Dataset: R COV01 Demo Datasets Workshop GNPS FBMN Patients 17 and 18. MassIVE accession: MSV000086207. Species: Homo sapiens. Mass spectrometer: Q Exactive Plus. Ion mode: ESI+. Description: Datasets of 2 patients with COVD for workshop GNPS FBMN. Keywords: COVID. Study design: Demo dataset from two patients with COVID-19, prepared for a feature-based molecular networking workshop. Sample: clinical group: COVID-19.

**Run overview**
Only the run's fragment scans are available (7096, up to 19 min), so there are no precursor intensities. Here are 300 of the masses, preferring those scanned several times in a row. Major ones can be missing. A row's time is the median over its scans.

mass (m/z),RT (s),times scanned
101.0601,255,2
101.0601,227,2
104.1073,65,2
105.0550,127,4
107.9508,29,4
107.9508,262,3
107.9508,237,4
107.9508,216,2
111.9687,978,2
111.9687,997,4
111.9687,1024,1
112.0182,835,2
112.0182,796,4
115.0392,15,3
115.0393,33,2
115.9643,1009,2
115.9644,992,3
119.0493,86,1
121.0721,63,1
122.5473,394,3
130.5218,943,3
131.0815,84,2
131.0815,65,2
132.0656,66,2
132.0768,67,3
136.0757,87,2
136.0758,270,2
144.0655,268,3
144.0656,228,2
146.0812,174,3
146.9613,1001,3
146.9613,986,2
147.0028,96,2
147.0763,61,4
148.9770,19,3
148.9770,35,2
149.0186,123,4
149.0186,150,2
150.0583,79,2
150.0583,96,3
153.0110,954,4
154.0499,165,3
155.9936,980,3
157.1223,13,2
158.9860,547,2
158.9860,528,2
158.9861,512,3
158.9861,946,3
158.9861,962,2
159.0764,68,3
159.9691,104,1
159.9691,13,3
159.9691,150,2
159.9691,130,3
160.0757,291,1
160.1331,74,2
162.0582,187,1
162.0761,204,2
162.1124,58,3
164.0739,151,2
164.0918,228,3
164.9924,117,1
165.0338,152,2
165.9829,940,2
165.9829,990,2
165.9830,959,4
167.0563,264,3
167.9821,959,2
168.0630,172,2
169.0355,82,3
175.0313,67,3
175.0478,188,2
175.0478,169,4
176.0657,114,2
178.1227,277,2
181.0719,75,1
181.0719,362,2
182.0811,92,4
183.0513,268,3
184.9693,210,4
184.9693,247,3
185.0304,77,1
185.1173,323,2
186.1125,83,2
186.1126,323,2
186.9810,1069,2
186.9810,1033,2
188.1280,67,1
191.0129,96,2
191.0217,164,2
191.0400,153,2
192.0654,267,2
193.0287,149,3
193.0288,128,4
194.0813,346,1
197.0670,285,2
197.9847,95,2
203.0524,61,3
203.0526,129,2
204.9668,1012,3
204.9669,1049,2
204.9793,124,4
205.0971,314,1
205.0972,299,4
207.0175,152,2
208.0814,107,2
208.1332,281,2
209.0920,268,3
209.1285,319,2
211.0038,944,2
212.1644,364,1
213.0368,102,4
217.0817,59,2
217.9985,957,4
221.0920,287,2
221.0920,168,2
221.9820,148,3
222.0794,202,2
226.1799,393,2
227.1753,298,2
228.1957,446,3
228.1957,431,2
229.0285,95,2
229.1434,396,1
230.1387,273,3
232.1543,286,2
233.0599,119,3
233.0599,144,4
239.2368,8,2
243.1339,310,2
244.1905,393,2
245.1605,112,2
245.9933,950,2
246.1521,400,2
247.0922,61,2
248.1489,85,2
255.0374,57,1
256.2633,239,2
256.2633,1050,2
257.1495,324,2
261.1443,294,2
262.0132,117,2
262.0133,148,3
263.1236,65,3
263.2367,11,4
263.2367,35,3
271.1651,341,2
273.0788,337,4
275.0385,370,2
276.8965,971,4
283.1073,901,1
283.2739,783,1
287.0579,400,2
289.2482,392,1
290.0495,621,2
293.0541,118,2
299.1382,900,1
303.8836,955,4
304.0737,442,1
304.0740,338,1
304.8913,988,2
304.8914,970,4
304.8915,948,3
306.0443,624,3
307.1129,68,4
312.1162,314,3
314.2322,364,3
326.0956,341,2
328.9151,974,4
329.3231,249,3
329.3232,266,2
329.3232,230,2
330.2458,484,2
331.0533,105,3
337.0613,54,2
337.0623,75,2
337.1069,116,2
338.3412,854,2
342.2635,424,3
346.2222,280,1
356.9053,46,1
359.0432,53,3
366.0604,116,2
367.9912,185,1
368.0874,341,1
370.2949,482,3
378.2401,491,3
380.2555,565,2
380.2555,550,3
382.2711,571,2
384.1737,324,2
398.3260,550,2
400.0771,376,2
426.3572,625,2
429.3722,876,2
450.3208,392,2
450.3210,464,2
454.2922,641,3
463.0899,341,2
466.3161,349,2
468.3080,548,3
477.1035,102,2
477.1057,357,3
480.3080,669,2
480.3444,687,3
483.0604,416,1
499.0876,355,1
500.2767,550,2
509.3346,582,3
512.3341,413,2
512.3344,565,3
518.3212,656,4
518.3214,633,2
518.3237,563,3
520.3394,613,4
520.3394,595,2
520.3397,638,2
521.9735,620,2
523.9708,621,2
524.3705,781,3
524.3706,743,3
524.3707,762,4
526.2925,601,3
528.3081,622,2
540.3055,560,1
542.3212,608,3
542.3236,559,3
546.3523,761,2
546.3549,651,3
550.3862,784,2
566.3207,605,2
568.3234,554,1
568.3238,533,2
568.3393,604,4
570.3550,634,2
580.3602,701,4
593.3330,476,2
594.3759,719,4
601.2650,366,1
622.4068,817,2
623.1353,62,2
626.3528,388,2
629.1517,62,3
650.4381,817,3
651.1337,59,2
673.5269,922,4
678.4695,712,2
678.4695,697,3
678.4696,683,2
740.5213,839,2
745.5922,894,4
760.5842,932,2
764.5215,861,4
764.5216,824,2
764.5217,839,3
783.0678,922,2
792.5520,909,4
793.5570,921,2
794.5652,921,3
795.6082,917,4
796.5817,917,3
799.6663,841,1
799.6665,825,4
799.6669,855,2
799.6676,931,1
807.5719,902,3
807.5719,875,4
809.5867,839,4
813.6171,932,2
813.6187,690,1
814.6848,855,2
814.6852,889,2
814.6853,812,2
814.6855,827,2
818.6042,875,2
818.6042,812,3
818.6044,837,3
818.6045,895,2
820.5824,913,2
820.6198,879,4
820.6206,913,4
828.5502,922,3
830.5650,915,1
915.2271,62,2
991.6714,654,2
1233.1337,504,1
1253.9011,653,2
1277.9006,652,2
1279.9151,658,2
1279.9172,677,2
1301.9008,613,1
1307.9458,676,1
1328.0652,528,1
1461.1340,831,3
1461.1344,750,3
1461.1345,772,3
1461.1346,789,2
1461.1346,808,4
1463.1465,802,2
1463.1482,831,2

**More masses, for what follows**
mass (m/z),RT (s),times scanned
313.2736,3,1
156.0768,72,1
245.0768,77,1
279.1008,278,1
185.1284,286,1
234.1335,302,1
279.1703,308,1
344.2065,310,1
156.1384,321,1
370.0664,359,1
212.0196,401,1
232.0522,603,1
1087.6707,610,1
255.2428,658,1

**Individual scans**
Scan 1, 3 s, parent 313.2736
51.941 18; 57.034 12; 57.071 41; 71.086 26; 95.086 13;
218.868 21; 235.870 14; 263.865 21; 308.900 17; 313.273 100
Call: Tentatively the lipid MG 16:0 (C19H38O4, [M+H-H2O]+).
Annotated peaks: 57.034 = C3H5O+; 57.071 = C4H9+; 71.086 = C5H11+; 95.086 = C7H11+; 313.273 = precursor

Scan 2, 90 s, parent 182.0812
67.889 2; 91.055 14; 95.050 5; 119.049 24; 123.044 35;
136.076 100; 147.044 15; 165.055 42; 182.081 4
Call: [M+H]+, C9H11NO3, c1(CC(N)C(=O)O)ccc(O)cc1, Tyrosine [level 2].
Annotated peaks: 91.055 = C7H7+ (C2H5NO3 lost); 95.050 = C6H7O+ (C3H5NO2 lost); 119.049 = C8H7O+ (CH5NO2 lost); 123.044 = C7H7O2+ (C2H5NO lost); 136.076 = C8H10NO+ (CH2O2 lost); 147.044 = C9H7O2+ (H2O + NH3 lost); 165.055 = C9H9O3+ (NH3 lost); 182.081 = precursor

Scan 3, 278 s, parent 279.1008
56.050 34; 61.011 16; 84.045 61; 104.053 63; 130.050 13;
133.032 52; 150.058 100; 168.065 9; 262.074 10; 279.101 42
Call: [M+H]+, C10H18N2O5S, CSCCC(NC(=O)CCC(N)C(=O)O)C(=O)O, gamma-Glutamylmethionine [level 2]. Class: Organic acids and derivatives > Carboxylic acids and derivatives.
Annotated peaks: 56.050 = C3H6N+; 61.011 = C2H5S+; 84.045 = C4H6NO+ (C6H13NO4S lost); 104.053 = C4H10NS+ (C6H9NO5 lost); 130.050 = C5H8NO3+ (C5H11NO2S lost); 133.032 = C5H9O2S+ (C5H10N2O3 lost); 150.058 = C5H12NO2S+ (C5H7NO3 lost); 168.065 = C8H10NO3+; 279.101 = precursor

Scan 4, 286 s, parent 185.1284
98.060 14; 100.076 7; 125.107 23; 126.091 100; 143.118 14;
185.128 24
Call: Tentatively N-[3-(2-oxopyrrolidin-1-yl)propyl]acetamide, CC(=O)NCCCN1CCCC1=O or a related isomer (C9H16N2O2, [M+H]+). Class: Pyrrolidines.
Annotated peaks: 98.060 = C5H8NO+ (C4H9NO lost); 100.076 = C5H10NO+ (C4H7NO lost); 125.107 = C7H13N2+ (C2H4O2 lost); 126.091 = C7H12NO+ (C2H5NO lost); 143.118 = C7H15N2O+ (C2H2O lost); 185.128 = precursor
Ranked candidates for C9H16N2O2 [M+H]+: 45% N-[3-(2-oxopyrrolidin-1-yl)propyl]acetamide, CC(=O)NCCCN1CCCC1=O; 55% none of these

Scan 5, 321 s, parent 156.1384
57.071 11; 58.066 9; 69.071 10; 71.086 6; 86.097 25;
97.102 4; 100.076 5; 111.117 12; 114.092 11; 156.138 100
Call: Probably FA 9:1 amide, C9H17NO, as [M+H]+.
Annotated peaks: 57.071 = C4H9+ (C5H9NO lost); 58.066 = C3H8N+ (C6H10O lost); 69.071 = C5H9+ (C4H9NO lost); 71.086 = C5H11+ (C4H7NO lost); 86.097 = C5H12N+ (C4H6O lost); 97.102 = C7H13+ (C2H5NO lost); 100.076 = C5H10NO+ (C4H8 lost); 111.117 = C8H15+ (CH3NO lost); 114.092 = C6H12NO+ (C3H6 lost); 156.138 = precursor

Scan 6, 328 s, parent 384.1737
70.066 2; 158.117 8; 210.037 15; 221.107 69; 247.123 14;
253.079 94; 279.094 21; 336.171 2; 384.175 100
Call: C21H25N3O2S, seen as [M+H]+; assigned to Quetiapine, OCCOCCN1CCN(C2=Nc3ccccc3Sc3ccccc32)CC1.

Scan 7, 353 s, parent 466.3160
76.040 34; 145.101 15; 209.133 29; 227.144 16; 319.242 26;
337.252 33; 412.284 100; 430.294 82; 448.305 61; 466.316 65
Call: C26H43NO6, seen as [M+H]+. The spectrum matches glycocholic acid, CC(CCC(O)=NCC(=O)O)C1CCC2C3C(O)CC4CC(O)CCC4(C)C3CC(O)C12C (MSI level 2). Belongs to Lipids and lipid-like molecules / Steroids and steroid derivatives.
Annotated peaks: 76.040 = C2H6NO2+; 145.101 = C11H13+; 209.133 = C16H17+; 227.144 = C16H19O+; 319.242 = C24H31+; 412.284 = C23H40O6+•; 466.316 = precursor

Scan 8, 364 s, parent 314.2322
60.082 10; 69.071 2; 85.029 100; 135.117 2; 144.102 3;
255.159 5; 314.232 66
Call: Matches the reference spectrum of CAR 10:1: C17H32NO4, ion [M]+.
Annotated peaks: 60.082 = C3H10N+; 85.029 = C4H5O2+; 135.117 = C10H15+ (C7H17NO4 lost); 314.232 = precursor

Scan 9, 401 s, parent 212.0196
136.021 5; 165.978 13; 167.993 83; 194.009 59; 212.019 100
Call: Likely 2-(1,3-benzothiazol-2-ylsulfanyl)ethanol, OCCSc1nc2ccccc2s1 (C9H9NOS2, [M+H]+).
Annotated peaks: 136.021 = C7H6NS+ (C2H4OS lost); 165.978 = C7H4NS2+ (C2H6O lost); 167.993 = C7H6NS2+ (C2H4O lost); 194.009 = C9H8NS2+ (H2O lost); 212.019 = precursor
Ranked candidates for C9H9NOS2 [M+H]+: 79% 2-(1,3-benzothiazol-2-ylsulfanyl)ethanol, OCCSc1nc2ccccc2s1; 21% none of these

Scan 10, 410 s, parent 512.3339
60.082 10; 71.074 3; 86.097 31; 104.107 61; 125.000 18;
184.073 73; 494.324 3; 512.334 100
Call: Tentatively the lipid LPC 16:0;O (C24H50NO8P, [M+H]+).
Annotated peaks: 60.082 = C3H10N+; 86.097 = C5H12N+; 104.107 = C5H14NO+; 125.000 = C2H6O4P+; 184.073 = C5H15NO4P+; 512.334 = precursor

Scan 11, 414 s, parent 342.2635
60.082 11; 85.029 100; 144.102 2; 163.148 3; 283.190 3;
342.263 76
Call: acylcarnitine; CAR 12:1; C19H35NO4; [M+H]+.
Annotated peaks: 60.082 = C3H10N+; 85.029 = C4H5O2+; 342.263 = precursor

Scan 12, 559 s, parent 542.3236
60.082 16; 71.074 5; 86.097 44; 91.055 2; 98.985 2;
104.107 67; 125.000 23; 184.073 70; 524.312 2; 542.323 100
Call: Lipid: LPC 20:5 (C28H48NO7P, [M+H]+).
Annotated peaks: 60.082 = C3H10N+; 86.097 = C5H12N+; 104.107 = C5H14NO+; 125.000 = C2H6O4P+; 184.073 = C5H15NO4P+; 542.323 = precursor

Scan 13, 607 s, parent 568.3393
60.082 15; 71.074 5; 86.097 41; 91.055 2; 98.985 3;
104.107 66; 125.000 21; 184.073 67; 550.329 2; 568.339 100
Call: LPC 22:6, C30H50NO7P, [M+H]+; lysophosphatidylcholine by its class-specific fragments.
Annotated peaks: 60.082 = C3H10N+; 86.097 = C5H12N+; 104.107 = C5H14NO+; 125.000 = C2H6O4P+; 184.073 = C5H15NO4P+; 568.339 = precursor

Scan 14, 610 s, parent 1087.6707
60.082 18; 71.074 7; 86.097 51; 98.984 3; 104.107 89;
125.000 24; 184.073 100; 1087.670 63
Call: Probably LPC 20:4, C28H50NO7P, as [2M+H]+. This ion alone may not settle the call.
Annotated peaks: 60.082 = C3H10N+; 86.097 = C5H12N+; 104.107 = C5H14NO+; 125.000 = C2H6O4P+; 184.073 = C5H15NO4P+; 1087.670 = precursor

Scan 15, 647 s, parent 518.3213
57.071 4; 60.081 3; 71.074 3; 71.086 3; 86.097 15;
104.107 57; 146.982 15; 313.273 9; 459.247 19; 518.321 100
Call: LPC 16:0, C24H50NO7P, [M+Na]+ (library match). Belongs to lysophosphatidylcholine.
Annotated peaks: 57.071 = C4H9+; 60.081 = C3H10N+; 71.086 = C5H11+; 86.097 = C5H12N+; 104.107 = C5H14NO+; 146.982 = C2H5NaO4P+; 518.321 = precursor

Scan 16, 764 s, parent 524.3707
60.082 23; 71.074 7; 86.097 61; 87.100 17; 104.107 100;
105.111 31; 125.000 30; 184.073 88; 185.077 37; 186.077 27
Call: Lipid: LPC 18:0 (C26H54NO7P, [M+H]+).
Annotated peaks: 60.082 = C3H10N+; 86.097 = C5H12N+; 104.107 = C5H14NO+; 125.000 = C2H6O4P+; 184.073 = C5H15NO4P+

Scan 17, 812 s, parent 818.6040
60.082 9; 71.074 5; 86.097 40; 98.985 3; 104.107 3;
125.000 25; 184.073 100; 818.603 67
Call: ether phosphatidylcholine; PC O-40:7; C48H84NO7P; [M+H]+.
Annotated peaks: 60.082 = C3H10N+; 86.097 = C5H12N+; 125.000 = C2H6O4P+; 184.073 = C5H15NO4P+; 818.603 = precursor

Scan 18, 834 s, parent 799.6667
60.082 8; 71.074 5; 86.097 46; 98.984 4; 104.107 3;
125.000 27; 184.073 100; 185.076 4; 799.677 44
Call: Level 3: SM 41:2;O2 | C46H91N2O6P | [M+H]+.
Annotated peaks: 60.082 = C3H10N+; 86.097 = C5H12N+; 125.000 = C2H6O4P+; 184.073 = C5H15NO4P+; 799.677 = precursor

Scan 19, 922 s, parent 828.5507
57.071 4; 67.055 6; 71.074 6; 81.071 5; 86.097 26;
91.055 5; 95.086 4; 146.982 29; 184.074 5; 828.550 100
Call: Probably PC 38:6, C46H80NO8P, as [M+Na]+.
Annotated peaks: 57.071 = C4H9+; 67.055 = C5H7+; 81.071 = C6H9+; 86.097 = C5H12N+; 91.055 = C7H7+; 95.086 = C7H11+; 146.982 = C2H5NaO4P+; 828.550 = precursor

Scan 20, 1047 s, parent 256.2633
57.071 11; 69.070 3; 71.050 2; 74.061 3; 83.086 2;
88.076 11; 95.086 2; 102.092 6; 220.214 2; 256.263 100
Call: [M+H]+ of C16H33NO; probably Palmitamide, CCCCCCCCCCCCCCCC(N)=O or a near isomer. Class: Fatty Acyls.
Annotated peaks: 57.071 = C4H9+ (C12H25NO lost); 69.070 = C5H9+ (C11H25NO lost); 71.050 = C4H7O+ (C12H27N lost); 74.061 = C3H8NO+ (C13H26 lost); 83.086 = C6H11+ (C10H23NO lost); 88.076 = C4H10NO+ (C12H24 lost); 95.086 = C7H11+; 102.092 = C5H12NO+ (C11H22 lost); 256.263 = precursor
Ranked candidates for C16H33NO [M+H]+: 43% Palmitamide, CCCCCCCCCCCCCCCC(N)=O; 57% none of these

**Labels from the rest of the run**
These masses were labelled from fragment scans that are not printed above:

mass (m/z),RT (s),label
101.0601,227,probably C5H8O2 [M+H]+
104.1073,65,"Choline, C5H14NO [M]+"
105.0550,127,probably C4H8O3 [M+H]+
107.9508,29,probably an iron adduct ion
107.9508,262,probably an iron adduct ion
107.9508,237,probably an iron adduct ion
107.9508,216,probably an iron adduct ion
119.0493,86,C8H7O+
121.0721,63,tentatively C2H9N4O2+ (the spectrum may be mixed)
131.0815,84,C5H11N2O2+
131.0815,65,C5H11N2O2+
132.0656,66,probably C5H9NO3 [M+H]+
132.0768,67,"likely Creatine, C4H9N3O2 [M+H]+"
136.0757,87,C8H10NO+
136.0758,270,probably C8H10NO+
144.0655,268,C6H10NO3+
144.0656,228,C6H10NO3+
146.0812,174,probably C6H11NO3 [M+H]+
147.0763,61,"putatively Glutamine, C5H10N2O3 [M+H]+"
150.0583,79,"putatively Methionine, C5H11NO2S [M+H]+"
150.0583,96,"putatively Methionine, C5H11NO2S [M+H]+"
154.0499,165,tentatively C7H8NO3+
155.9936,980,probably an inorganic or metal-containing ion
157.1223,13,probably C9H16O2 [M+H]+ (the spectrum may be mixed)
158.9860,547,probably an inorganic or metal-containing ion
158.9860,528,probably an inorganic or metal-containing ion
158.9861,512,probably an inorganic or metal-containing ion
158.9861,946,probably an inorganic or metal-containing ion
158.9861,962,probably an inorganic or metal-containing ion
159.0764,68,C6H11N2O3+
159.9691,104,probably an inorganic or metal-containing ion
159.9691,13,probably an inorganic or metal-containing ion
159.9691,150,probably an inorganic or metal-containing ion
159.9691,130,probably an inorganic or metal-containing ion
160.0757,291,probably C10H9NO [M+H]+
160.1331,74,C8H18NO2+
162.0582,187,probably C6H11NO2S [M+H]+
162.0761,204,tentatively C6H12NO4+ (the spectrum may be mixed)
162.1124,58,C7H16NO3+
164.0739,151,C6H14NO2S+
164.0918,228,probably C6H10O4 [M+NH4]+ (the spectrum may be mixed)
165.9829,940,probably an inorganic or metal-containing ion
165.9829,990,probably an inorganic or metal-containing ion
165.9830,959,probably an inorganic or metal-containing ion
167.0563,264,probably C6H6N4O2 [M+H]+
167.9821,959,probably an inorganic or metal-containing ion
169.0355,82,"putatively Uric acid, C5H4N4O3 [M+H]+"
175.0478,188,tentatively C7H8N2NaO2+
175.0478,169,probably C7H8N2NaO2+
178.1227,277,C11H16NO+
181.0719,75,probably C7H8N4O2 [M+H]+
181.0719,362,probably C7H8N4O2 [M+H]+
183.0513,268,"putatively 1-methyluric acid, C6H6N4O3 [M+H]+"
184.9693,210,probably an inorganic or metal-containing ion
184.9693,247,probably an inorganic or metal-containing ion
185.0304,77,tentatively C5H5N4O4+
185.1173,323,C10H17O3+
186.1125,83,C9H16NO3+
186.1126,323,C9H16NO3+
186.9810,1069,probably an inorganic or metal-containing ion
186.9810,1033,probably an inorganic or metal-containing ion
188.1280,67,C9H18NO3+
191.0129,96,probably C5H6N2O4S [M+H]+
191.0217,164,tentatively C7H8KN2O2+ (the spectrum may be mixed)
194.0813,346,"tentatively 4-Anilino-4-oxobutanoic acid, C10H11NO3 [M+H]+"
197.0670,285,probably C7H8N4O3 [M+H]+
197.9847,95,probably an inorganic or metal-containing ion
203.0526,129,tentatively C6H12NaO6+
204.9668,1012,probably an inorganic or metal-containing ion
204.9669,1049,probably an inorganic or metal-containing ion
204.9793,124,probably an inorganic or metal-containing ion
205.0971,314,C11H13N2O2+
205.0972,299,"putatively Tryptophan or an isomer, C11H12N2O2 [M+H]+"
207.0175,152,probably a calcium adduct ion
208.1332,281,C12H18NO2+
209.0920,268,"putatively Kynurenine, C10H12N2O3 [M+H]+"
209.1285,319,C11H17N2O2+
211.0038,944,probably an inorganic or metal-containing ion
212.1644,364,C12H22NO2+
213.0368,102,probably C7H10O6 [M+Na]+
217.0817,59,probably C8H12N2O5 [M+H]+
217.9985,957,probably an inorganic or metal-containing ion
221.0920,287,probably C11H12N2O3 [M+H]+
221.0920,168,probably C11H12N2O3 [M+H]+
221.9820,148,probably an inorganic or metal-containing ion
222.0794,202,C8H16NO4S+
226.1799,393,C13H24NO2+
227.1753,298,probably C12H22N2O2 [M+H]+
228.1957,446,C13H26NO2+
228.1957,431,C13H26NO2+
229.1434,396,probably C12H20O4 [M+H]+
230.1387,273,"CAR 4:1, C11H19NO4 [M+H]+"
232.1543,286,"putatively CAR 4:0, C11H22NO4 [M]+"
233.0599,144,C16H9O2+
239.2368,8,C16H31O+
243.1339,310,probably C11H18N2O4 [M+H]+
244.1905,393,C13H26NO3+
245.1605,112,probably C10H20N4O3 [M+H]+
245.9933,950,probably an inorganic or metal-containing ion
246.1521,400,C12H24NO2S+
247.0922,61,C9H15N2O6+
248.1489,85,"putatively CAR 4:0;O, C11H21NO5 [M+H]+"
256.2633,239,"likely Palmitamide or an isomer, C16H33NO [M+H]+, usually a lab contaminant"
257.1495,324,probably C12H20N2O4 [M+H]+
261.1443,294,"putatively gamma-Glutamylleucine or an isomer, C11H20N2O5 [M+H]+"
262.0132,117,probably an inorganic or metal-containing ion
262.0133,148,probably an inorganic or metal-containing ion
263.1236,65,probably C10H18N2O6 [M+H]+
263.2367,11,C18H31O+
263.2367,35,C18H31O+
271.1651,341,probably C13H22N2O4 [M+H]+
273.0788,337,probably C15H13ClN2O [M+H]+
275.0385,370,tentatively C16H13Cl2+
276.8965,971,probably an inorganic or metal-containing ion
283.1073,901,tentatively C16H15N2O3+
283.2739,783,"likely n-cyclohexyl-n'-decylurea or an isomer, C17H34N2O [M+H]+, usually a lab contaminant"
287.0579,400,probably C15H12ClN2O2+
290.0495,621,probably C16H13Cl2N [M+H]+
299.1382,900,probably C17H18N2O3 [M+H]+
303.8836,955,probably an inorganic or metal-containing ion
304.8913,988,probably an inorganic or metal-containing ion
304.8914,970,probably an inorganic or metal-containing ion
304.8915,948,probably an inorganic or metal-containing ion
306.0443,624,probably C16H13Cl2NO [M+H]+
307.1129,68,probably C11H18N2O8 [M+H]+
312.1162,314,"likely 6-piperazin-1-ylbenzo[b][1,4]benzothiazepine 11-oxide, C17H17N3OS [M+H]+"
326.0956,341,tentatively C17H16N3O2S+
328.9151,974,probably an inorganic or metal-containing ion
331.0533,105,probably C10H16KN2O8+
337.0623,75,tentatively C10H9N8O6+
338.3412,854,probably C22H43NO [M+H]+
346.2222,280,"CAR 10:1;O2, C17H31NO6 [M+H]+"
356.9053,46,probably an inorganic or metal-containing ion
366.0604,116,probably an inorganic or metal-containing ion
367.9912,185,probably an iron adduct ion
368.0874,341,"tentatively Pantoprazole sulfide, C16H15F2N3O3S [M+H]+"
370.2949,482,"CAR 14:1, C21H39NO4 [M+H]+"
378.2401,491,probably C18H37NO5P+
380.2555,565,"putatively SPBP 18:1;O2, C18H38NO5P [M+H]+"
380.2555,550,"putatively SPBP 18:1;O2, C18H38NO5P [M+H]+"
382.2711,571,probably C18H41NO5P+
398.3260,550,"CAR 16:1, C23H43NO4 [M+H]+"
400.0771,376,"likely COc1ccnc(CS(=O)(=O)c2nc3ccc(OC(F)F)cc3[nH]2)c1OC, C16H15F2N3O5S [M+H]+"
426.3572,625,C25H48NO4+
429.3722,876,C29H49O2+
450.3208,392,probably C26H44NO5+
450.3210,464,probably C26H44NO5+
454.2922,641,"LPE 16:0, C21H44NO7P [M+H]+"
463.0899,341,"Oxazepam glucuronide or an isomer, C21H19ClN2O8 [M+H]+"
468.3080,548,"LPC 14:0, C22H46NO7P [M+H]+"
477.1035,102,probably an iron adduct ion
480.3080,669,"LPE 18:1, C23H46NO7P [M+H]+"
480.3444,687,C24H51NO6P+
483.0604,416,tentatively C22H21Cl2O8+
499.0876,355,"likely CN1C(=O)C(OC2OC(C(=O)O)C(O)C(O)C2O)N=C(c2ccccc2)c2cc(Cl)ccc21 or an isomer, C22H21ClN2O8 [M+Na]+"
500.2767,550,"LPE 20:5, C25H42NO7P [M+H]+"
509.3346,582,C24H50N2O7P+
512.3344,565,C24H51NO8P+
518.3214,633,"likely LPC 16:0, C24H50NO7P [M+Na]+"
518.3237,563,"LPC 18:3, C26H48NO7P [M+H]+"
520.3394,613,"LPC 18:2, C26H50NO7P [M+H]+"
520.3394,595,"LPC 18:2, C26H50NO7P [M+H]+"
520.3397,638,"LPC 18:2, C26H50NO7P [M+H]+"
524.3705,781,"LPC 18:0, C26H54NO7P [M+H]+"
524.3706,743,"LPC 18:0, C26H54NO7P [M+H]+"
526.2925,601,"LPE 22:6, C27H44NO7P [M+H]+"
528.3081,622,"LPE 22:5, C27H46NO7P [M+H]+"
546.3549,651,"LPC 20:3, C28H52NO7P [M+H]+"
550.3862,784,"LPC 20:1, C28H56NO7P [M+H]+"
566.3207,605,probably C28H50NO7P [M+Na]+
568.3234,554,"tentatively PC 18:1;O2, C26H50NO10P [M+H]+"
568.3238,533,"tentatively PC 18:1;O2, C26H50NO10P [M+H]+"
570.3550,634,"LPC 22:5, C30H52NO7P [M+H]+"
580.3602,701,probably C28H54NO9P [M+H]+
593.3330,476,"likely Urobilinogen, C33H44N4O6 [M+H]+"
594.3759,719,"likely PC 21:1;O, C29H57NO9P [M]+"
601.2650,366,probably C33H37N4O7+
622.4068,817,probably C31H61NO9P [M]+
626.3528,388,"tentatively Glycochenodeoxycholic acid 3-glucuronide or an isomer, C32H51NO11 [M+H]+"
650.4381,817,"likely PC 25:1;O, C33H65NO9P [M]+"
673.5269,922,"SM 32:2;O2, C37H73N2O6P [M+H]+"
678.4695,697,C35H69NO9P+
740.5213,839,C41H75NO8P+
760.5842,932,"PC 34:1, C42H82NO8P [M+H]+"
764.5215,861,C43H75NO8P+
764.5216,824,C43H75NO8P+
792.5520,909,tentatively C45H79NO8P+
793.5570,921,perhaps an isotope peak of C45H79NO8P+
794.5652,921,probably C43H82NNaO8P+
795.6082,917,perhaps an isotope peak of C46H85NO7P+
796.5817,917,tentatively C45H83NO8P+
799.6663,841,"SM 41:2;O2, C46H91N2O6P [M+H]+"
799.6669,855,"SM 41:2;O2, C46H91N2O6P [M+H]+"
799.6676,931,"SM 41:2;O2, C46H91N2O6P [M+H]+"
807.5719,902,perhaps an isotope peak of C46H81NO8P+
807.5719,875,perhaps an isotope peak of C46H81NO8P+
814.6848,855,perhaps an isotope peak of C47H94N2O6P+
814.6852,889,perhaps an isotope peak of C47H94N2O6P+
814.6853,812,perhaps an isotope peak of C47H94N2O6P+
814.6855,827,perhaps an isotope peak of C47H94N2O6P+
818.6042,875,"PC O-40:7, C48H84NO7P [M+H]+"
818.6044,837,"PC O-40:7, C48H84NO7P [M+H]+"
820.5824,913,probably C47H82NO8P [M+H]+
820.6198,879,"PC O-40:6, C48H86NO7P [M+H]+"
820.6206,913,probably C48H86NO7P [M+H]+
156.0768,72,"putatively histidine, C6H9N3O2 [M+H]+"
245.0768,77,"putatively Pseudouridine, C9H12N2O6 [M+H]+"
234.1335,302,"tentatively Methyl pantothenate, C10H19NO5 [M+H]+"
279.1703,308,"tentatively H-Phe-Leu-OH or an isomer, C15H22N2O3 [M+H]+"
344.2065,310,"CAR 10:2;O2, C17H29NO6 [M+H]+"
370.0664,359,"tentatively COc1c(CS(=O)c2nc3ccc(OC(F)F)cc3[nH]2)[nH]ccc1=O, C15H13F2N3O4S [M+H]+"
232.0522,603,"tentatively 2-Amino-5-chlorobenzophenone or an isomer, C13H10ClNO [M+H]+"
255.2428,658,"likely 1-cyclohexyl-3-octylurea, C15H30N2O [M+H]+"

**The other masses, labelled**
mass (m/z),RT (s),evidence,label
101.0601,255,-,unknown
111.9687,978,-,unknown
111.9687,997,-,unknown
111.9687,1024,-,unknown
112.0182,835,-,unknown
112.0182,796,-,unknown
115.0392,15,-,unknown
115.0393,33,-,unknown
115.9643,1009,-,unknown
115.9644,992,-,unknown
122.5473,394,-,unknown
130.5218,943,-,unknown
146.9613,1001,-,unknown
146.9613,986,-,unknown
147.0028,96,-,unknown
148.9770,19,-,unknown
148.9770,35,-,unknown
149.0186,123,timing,probably [M+2Na-H]+ of the molecule that gives 105.0550 (C4H8O3)
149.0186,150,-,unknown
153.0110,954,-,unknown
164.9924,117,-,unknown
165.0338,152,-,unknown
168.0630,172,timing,probably [M+Na]+ of the molecule that gives 146.0812 (C6H11NO3)
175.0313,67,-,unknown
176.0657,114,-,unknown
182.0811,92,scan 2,"putatively Tyrosine, C9H11NO3 [M+H]+"
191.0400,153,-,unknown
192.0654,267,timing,probably [M+H-NH3]+ of the molecule that gives 209.0920 (putatively Kynurenine)
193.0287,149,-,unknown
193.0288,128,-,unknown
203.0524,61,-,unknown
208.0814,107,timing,probably [M+NH4]+ of the molecule that gives 213.0368 (C7H10O6)
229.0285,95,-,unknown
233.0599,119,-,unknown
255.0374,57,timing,probably [M+K]+ of the molecule that gives 217.0817 (C8H12N2O5)
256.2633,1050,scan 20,"likely Palmitamide or an isomer, C16H33NO [M+H]+, usually a lab contaminant"
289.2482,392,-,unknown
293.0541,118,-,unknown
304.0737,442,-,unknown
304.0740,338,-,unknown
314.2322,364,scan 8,"putatively CAR 10:1, C17H32NO4 [M]+"
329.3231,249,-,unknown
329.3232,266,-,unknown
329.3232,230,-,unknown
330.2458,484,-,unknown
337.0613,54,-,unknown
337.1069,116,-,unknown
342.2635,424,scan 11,"CAR 12:1, C19H35NO4 [M+H]+"
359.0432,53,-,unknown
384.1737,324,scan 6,"likely Quetiapine, C21H25N3O2S [M+H]+"
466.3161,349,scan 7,"putatively glycocholic acid, C26H43NO6 [M+H]+"
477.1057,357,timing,probably [M+H]+ of the molecule that gives 499.0876 (C22H21ClN2O8)
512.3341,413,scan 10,"tentatively LPC 16:0;O, C24H50NO8P [M+H]+"
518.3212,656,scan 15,"putatively LPC 16:0, C24H50NO7P [M+Na]+"
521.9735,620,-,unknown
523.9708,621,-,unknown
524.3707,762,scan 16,"LPC 18:0, C26H54NO7P [M+H]+"
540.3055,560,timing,probably [M+Na]+ of the molecule that gives 518.3237 (LPC 18:3)
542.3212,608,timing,probably [M+Na]+ of the molecule that gives 520.3394 (LPC 18:2)
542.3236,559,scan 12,"LPC 20:5, C28H48NO7P [M+H]+"
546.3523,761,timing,probably [M+Na]+ of the molecule that gives 524.3707 (LPC 18:0)
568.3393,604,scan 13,"LPC 22:6, C30H50NO7P [M+H]+"
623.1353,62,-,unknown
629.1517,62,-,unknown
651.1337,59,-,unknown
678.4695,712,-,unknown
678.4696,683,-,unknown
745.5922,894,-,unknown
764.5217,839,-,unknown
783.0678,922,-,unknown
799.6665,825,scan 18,"SM 41:2;O2, C46H91N2O6P [M+H]+"
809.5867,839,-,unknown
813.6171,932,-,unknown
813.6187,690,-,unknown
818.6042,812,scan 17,"PC O-40:7, C48H84NO7P [M+H]+"
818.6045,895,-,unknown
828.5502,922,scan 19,"likely PC 38:6, C46H80NO8P [M+Na]+"
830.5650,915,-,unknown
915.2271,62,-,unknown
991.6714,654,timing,probably [2M+H]+ of the molecule that gives 518.3212 (putatively LPC 16:0)
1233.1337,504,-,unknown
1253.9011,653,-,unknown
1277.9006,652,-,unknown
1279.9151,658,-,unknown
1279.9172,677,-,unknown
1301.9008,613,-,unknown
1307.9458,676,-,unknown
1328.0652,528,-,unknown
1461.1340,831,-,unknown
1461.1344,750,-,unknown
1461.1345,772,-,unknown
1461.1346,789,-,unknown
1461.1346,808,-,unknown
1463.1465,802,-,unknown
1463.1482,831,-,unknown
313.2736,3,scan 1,"tentatively MG 16:0, C19H38O4 [M+H-H2O]+"
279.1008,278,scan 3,"putatively gamma-Glutamylmethionine, C10H18N2O5S [M+H]+"
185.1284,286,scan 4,"tentatively N-[3-(2-oxopyrrolidin-1-yl)propyl]acetamide or an isomer, C9H16N2O2 [M+H]+"
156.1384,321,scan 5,"likely FA 9:1 amide, C9H17NO [M+H]+"
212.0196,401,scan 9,"likely 2-(1,3-benzothiazol-2-ylsulfanyl)ethanol, C9H9NOS2 [M+H]+, usually a lab contaminant"
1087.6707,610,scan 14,"likely LPC 20:4, C28H50NO7P [2M+H]+"

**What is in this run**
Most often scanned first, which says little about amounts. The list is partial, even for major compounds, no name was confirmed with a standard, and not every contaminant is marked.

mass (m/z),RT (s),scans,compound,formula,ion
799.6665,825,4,SM 41:2;O2,C46H91N2O6P,[M+H]+
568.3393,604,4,LPC 22:6,C30H50NO7P,[M+H]+
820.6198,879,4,PC O-40:6,C48H86NO7P,[M+H]+
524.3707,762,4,LPC 18:0,C26H54NO7P,[M+H]+
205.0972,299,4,putatively Tryptophan or an isomer,C11H12N2O2,[M+H]+
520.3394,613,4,LPC 18:2,C26H50NO7P,[M+H]+
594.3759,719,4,likely PC 21:1;O,C29H57NO9P,[M]+
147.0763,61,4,putatively Glutamine,C5H10N2O3,[M+H]+
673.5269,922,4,SM 32:2;O2,C37H73N2O6P,[M+H]+
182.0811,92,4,putatively Tyrosine,C9H11NO3,[M+H]+
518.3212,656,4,putatively LPC 16:0,C24H50NO7P,[M+Na]+
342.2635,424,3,CAR 12:1,C19H35NO4,[M+H]+
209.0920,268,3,putatively Kynurenine,C10H12N2O3,[M+H]+
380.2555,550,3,putatively SPBP 18:1;O2,C18H38NO5P,[M+H]+
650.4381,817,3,likely PC 25:1;O,C33H65NO9P,[M]+
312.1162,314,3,"likely 6-piperazin-1-ylbenzo[b][1,4]benzothiazepine 11-oxide",C17H17N3OS,[M+H]+
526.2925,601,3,LPE 22:6,C27H44NO7P,[M+H]+
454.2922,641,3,LPE 16:0,C21H44NO7P,[M+H]+
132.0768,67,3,likely Creatine,C4H9N3O2,[M+H]+
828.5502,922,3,likely PC 38:6,C46H80NO8P,[M+Na]+
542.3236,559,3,LPC 20:5,C28H48NO7P,[M+H]+
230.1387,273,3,CAR 4:1,C11H19NO4,[M+H]+
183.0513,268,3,putatively 1-methyluric acid,C6H6N4O3,[M+H]+
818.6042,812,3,PC O-40:7,C48H84NO7P,[M+H]+
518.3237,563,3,LPC 18:3,C26H48NO7P,[M+H]+
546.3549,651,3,LPC 20:3,C28H52NO7P,[M+H]+
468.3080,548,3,LPC 14:0,C22H46NO7P,[M+H]+
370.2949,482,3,CAR 14:1,C21H39NO4,[M+H]+
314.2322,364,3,putatively CAR 10:1,C17H32NO4,[M]+
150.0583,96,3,putatively Methionine,C5H11NO2S,[M+H]+
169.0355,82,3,putatively Uric acid,C5H4N4O3,[M+H]+
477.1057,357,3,likely CN1C(=O)C(OC2OC(C(=O)O)C(O)C(O)C2O)N=C(c2ccccc2)c2cc(Cl)ccc21 or an isomer,C22H21ClN2O8,probably [M+H]+
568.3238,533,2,tentatively PC 18:1;O2,C26H50NO10P,[M+H]+
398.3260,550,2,CAR 16:1,C23H43NO4,[M+H]+
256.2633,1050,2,"likely Palmitamide or an isomer, usually a lab contaminant",C16H33NO,[M+H]+
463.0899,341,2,Oxazepam glucuronide or an isomer,C21H19ClN2O8,[M+H]+
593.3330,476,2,likely Urobilinogen,C33H44N4O6,[M+H]+
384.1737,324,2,likely Quetiapine,C21H25N3O2S,[M+H]+
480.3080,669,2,LPE 18:1,C23H46NO7P,[M+H]+
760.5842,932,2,PC 34:1,C42H82NO8P,[M+H]+
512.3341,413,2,tentatively LPC 16:0;O,C24H50NO8P,[M+H]+
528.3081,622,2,LPE 22:5,C27H46NO7P,[M+H]+
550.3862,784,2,LPC 20:1,C28H56NO7P,[M+H]+
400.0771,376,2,likely COc1ccnc(CS(=O)(=O)c2nc3ccc(OC(F)F)cc3[nH]2)c1OC,C16H15F2N3O5S,[M+H]+
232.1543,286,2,putatively CAR 4:0,C11H22NO4,[M]+
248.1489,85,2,putatively CAR 4:0;O,C11H21NO5,[M+H]+
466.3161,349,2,putatively glycocholic acid,C26H43NO6,[M+H]+
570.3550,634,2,LPC 22:5,C30H52NO7P,[M+H]+
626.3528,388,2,tentatively Glycochenodeoxycholic acid 3-glucuronide or an isomer,C32H51NO11,[M+H]+
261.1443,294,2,putatively gamma-Glutamylleucine or an isomer,C11H20N2O5,[M+H]+
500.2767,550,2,LPE 20:5,C25H42NO7P,[M+H]+
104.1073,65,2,Choline,C5H14NO,[M]+
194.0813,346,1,tentatively 4-Anilino-4-oxobutanoic acid,C10H11NO3,[M+H]+
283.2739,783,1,"likely n-cyclohexyl-n'-decylurea or an isomer, usually a lab contaminant",C17H34N2O,[M+H]+
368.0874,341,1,tentatively Pantoprazole sulfide,C16H15F2N3O3S,[M+H]+
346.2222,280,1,CAR 10:1;O2,C17H31NO6,[M+H]+
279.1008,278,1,putatively gamma-Glutamylmethionine,C10H18N2O5S,[M+H]+
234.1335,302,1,tentatively Methyl pantothenate,C10H19NO5,[M+H]+
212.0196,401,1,"likely 2-(1,3-benzothiazol-2-ylsulfanyl)ethanol, usually a lab contaminant",C9H9NOS2,[M+H]+
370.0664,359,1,tentatively COc1c(CS(=O)c2nc3ccc(OC(F)F)cc3[nH]2)[nH]ccc1=O,C15H13F2N3O4S,[M+H]+
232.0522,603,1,tentatively 2-Amino-5-chlorobenzophenone or an isomer,C13H10ClNO,[M+H]+
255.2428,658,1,likely 1-cyclohexyl-3-octylurea,C15H30N2O,[M+H]+
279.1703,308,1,tentatively H-Phe-Leu-OH or an isomer,C15H22N2O3,[M+H]+
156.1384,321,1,likely FA 9:1 amide,C9H17NO,[M+H]+
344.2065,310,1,CAR 10:2;O2,C17H29NO6,[M+H]+
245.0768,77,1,putatively Pseudouridine,C9H12N2O6,[M+H]+
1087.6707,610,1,likely LPC 20:4,C28H50NO7P,[2M+H]+
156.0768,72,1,putatively histidine,C6H9N3O2,[M+H]+
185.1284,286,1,tentatively N-[3-(2-oxopyrrolidin-1-yl)propyl]acetamide or an isomer,C9H16N2O2,[M+H]+
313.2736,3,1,tentatively MG 16:0,C19H38O4,[M+H-H2O]+